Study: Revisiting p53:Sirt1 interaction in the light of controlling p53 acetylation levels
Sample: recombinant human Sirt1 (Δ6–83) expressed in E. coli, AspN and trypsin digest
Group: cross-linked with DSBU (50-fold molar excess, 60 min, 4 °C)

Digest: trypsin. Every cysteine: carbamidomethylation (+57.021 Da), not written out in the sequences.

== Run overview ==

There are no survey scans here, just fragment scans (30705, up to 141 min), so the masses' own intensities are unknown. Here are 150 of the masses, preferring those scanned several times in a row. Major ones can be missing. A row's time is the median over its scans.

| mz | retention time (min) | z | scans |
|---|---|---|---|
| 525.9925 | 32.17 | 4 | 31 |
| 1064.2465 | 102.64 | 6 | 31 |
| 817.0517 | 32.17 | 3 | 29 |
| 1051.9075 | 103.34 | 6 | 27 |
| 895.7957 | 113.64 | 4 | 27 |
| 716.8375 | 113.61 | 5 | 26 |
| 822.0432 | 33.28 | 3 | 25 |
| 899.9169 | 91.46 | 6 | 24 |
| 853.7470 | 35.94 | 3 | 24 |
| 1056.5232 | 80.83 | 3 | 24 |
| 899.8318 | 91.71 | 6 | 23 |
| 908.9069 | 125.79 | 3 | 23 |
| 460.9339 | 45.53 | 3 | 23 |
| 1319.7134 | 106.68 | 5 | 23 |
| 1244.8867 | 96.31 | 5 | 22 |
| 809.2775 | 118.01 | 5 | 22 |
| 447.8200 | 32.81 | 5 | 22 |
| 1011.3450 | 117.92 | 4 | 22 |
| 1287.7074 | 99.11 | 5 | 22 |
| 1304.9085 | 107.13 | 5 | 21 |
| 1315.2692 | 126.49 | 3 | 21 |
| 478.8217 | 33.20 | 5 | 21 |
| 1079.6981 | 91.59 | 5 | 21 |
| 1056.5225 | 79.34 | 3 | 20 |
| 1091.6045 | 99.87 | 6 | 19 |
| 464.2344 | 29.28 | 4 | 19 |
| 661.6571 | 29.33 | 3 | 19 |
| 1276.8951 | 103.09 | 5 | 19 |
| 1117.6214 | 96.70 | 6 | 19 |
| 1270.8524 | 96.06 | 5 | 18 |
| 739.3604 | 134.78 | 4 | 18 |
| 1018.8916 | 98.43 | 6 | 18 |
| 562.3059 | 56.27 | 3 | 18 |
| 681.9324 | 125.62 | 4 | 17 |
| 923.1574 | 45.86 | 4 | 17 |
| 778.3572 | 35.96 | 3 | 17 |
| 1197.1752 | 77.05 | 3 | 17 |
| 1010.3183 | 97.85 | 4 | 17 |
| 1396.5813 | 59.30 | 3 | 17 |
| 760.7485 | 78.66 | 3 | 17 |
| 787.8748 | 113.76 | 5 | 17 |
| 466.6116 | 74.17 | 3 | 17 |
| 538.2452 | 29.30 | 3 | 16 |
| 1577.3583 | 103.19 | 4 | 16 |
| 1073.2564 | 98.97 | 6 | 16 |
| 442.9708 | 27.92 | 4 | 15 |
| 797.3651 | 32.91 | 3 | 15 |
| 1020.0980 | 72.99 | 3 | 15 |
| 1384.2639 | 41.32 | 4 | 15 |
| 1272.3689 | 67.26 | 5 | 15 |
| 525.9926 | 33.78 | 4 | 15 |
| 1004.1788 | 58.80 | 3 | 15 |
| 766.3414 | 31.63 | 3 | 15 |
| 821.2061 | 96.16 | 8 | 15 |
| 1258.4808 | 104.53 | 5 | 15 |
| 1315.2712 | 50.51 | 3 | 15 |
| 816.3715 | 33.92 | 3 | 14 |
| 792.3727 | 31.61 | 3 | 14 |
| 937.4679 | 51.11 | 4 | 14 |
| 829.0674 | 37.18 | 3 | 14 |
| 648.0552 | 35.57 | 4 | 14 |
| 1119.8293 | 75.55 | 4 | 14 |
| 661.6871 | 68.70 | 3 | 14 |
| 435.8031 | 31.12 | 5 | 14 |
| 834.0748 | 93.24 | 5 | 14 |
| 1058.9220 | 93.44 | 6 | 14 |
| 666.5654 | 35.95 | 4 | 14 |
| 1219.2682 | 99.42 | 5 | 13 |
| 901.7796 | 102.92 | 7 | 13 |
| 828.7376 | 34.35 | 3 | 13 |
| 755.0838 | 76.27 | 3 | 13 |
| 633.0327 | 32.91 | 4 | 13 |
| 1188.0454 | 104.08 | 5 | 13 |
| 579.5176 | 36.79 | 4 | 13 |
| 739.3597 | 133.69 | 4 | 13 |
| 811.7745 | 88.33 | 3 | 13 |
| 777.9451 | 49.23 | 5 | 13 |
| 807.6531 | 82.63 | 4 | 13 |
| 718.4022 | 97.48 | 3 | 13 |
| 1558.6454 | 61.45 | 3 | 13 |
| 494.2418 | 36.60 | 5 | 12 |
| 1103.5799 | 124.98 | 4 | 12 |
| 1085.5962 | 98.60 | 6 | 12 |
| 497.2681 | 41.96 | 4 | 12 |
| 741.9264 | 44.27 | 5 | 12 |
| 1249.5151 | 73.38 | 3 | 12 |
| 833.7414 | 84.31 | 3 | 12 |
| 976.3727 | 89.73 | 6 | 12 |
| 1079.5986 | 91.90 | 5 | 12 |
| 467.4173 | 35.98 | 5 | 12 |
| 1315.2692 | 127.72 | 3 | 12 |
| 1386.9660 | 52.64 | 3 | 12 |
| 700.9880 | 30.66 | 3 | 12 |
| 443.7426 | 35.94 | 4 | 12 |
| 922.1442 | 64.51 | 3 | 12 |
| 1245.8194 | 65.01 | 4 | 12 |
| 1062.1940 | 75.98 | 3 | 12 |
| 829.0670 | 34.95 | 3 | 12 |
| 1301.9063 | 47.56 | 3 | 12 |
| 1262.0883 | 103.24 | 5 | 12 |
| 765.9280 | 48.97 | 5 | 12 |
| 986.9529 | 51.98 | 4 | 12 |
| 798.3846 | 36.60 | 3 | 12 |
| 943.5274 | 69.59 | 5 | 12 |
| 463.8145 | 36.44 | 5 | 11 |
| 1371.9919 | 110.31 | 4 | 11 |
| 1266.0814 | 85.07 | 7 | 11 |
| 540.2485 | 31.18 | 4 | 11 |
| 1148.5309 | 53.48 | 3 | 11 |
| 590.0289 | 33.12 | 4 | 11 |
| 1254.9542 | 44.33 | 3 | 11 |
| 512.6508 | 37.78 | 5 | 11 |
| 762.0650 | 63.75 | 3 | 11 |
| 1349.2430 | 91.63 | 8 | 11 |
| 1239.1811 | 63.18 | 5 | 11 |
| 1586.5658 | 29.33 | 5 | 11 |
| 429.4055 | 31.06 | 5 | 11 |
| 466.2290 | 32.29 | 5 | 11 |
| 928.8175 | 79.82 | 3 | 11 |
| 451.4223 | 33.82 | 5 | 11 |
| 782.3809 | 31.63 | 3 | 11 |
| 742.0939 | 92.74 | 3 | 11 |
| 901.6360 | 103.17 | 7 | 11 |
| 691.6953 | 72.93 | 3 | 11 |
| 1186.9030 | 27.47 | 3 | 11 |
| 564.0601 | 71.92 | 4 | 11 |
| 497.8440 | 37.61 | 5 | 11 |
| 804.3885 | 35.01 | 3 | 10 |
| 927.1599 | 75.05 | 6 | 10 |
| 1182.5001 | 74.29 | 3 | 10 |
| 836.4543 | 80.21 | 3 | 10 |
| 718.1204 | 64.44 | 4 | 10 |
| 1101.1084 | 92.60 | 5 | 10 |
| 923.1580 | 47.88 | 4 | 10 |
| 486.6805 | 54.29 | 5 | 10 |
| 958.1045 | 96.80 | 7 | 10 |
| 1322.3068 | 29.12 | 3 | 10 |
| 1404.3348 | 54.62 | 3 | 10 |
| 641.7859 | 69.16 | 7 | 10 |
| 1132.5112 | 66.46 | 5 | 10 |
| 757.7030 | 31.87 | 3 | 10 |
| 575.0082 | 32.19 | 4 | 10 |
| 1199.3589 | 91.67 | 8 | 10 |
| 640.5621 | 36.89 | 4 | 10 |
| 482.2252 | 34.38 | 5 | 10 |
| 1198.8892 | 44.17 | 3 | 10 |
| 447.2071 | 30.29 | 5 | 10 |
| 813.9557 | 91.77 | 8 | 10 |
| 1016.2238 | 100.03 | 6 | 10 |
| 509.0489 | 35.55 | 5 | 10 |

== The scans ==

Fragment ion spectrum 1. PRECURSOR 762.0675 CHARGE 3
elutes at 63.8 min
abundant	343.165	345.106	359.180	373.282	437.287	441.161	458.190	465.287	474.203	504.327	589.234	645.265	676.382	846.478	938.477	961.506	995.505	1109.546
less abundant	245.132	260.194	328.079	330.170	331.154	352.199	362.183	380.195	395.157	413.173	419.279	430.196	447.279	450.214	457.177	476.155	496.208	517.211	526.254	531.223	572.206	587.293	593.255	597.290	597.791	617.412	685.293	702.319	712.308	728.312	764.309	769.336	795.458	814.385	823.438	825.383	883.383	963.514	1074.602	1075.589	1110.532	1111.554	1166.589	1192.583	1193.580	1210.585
Ranking:
#1 IITHPNFN[Deamidated]GNTLDNDIMLIK (0.98)
Marked peaks: 260.194 y2; 330.170 internal-TLD; 343.165 internal-LDN; 345.106 internal-DND; 352.199 internal-ITH; 373.282 y3; 437.287 a4; 447.279 b4-18; 450.214 internal-THPN; 458.190 internal-LDND; 465.287 b4; 474.203 internal-PNFN[Deamidated]; 504.327 y4; 531.223 internal-PNFN[Deamidated]G; 597.290 b11-17^2+; 597.791 b11-17^2+ isotope; 617.412 y5; 645.265 internal-PNFN[Deamidated]GN; 676.382 b6; 795.458 a7; 823.438 b7; 825.383 b15-18^2+; 846.478 y7; 938.477 b8; 961.506 y8; 995.505 b9; 1074.602 y9; 1109.546 b10; 1192.583 b11-18; 1193.580 b11-17; 1210.585 b11

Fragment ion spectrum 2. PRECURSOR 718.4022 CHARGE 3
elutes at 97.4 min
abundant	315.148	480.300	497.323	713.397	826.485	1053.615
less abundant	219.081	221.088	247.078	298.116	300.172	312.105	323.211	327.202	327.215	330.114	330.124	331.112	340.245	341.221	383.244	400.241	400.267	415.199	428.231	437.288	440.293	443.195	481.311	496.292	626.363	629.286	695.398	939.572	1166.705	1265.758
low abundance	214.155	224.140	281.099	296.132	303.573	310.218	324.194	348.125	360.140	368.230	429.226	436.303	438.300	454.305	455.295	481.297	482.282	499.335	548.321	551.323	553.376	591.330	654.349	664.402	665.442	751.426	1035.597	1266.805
Ranking:
#1 DMTLWQIVINILSEPPKR (0.99)
Marked peaks: 219.081 a2; 247.078 b2; 300.172 internal-LW; 315.148 internal-WQ; 323.211 internal-PPK; 327.202 internal-VIN; 330.114 b3-18; 341.221 internal-QIV; 348.125 b3; 383.244 y3-17; 400.267 y3; 428.231 internal-LWQ; 440.293 internal-IVIN; 443.195 b4-18; 454.305 internal-QIVI; 480.300 y4-17; 497.323 y4; 626.363 y5; 629.286 b5-18; 695.398 y6-18; 713.397 y6; 826.485 y7; 939.572 y8; 1035.597 y9-18; 1053.615 y9; 1166.705 y10; 1265.758 y11

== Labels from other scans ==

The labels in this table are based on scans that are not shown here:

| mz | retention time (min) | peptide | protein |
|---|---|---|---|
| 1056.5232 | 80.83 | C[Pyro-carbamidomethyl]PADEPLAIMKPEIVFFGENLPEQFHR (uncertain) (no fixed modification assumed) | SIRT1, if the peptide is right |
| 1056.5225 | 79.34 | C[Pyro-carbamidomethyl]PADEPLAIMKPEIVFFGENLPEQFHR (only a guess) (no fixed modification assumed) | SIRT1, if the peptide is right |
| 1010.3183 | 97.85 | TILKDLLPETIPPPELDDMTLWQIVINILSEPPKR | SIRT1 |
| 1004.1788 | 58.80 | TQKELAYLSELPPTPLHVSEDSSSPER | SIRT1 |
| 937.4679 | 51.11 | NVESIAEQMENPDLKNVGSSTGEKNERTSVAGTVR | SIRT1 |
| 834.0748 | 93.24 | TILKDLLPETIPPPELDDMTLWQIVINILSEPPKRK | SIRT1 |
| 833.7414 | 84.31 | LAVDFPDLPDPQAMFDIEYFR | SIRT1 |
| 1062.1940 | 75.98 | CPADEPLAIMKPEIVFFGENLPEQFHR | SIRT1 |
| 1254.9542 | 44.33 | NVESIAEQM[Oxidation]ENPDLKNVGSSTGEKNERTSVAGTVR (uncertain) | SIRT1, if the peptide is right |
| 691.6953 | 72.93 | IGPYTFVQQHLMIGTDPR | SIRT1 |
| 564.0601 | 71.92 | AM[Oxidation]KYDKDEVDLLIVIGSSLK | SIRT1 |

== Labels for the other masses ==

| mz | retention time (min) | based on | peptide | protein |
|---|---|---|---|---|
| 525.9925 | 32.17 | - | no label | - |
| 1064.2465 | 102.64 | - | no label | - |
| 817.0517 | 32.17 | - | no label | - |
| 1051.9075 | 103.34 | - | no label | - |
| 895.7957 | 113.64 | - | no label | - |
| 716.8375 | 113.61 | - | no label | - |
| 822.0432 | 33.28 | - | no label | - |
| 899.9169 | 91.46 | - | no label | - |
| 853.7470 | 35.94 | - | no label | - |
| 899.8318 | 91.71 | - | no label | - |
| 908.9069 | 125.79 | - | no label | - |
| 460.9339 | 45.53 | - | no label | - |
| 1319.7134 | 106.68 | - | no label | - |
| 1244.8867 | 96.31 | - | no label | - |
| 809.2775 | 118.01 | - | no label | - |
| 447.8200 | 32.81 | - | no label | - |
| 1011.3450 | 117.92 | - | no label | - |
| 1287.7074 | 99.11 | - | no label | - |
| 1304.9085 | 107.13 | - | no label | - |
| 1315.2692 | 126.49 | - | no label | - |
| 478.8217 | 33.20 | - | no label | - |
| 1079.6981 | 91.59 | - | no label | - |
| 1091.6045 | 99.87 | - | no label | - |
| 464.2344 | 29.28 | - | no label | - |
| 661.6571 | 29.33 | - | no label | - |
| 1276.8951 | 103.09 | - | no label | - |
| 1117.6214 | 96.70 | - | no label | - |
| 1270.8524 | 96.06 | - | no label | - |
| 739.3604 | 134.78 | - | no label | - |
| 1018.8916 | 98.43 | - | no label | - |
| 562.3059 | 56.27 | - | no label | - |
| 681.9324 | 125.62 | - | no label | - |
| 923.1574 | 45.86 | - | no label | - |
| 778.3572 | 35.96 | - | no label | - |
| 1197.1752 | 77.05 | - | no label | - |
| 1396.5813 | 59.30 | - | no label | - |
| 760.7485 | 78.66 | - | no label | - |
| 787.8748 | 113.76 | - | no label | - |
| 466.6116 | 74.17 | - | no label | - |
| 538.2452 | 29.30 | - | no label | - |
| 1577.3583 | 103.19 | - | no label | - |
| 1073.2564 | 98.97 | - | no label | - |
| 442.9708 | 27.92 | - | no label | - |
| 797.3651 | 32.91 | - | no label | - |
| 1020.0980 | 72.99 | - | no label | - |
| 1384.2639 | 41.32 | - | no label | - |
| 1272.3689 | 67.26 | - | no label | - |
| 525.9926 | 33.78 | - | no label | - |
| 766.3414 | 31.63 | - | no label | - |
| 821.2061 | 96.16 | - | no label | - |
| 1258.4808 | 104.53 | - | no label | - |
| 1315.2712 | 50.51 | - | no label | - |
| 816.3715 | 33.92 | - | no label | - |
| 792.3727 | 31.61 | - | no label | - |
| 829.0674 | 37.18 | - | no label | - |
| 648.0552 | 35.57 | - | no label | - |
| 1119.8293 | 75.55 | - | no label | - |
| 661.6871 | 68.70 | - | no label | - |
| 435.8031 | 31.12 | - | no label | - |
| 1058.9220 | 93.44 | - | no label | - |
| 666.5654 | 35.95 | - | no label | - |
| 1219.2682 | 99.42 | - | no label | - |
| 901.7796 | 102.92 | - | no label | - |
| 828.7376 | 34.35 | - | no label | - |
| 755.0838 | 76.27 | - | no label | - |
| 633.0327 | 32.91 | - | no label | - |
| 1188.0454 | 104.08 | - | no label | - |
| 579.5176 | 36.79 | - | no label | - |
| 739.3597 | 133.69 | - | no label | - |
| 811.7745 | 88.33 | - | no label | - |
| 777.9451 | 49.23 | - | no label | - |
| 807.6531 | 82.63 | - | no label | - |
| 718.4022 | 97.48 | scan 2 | DMTLWQIVINILSEPPKR | SIRT1 |
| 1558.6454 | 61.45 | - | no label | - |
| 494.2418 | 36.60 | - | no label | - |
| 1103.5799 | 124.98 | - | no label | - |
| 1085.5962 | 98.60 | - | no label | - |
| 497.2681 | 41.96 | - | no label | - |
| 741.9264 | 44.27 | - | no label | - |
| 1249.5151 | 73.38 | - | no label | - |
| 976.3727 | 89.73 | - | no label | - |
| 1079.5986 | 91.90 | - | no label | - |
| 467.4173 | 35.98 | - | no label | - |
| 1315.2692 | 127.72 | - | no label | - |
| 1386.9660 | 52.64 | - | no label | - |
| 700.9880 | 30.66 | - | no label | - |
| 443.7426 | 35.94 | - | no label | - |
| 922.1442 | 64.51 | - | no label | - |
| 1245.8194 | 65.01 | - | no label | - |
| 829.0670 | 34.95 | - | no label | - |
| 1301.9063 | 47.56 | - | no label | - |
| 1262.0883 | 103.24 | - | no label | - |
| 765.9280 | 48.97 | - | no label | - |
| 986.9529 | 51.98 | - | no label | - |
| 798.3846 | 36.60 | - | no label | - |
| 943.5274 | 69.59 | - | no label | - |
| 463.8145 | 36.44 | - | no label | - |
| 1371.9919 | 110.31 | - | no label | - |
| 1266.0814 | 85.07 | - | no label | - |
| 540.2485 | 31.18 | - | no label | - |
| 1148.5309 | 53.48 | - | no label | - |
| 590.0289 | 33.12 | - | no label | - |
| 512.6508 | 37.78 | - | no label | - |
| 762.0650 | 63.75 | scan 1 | IITHPNFN[Deamidated]GNTLDNDIMLIK | Trypsin (P00761) of Sus scrofa, a contaminant |
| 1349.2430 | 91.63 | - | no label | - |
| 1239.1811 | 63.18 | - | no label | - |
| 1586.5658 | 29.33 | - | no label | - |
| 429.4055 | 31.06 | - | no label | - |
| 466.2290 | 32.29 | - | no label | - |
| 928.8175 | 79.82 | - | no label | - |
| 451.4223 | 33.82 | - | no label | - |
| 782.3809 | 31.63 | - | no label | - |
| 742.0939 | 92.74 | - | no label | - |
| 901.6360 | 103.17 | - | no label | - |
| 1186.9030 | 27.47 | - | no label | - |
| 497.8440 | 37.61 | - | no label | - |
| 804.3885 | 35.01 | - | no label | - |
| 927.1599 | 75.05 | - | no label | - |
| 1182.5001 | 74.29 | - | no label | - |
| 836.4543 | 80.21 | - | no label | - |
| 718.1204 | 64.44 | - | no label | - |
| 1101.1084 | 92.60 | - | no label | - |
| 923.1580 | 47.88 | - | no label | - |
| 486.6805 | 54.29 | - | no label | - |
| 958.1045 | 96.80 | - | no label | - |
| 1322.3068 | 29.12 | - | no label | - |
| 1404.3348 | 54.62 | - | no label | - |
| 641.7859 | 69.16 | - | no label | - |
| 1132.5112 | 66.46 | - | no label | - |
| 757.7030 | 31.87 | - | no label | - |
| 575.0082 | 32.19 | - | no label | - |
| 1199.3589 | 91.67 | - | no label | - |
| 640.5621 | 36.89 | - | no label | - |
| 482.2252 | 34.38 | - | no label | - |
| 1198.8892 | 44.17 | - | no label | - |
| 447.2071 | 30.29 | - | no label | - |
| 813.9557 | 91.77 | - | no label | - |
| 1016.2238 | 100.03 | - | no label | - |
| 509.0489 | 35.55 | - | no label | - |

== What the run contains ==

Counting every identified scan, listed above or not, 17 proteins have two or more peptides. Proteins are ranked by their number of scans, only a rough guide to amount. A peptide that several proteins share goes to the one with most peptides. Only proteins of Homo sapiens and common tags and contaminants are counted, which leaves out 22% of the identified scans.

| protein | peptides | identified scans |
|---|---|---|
| NAD-dependent protein deacetylase sirtuin-1 (SIRT1, Q96EB6) | 160 | 3713 |
| Trypsin (P00761, Sus scrofa), a common contaminant | 9 | 87 |
| Keratin, type II cytoskeletal 1 (KRT1, P04264), a common contaminant | 20 | 60 |
| Keratin, type I cytoskeletal 9 (KRT9, P35527), a common contaminant | 18 | 37 |
| Keratin, type II cytoskeletal 2 epidermal (KRT2, P35908), a common contaminant | 16 | 35 |
| Keratin, type I cytoskeletal 10 (KRT10, P13645), a common contaminant | 12 | 19 |
| Beta-galactosidase (lacZ, P00722, Escherichia coli) | 9 | 15 |
| Cellular tumor antigen p53 (TP53, P04637) | 5 | 14 |
| Hornerin (HRNR, Q86YZ3), a common contaminant | 8 | 12 |
| Actin, cytoplasmic 2 (ACTG1, P63261) (or a close relative) | 3 | 10 |
| Dermcidin (DCD, P81605), a common contaminant | 3 | 5 |
| Immunoglobulin gamma-1 heavy chain (P0DOX5) | 2 | 5 |
| Albumin (ALB, P02768) | 2 | 5 |
| Lactotransferrin (LTF, P02788) | 3 | 4 |
| Hemoglobin subunit alpha (HBA1, P69905) | 2 | 3 |
| Albumin (ALB, P02769, Bos taurus), a common contaminant | 2 | 3 |
| Keratin, type II cytoskeletal 6A (KRT6A, P02538) (or a close relative), a common contaminant | 2 | 2 |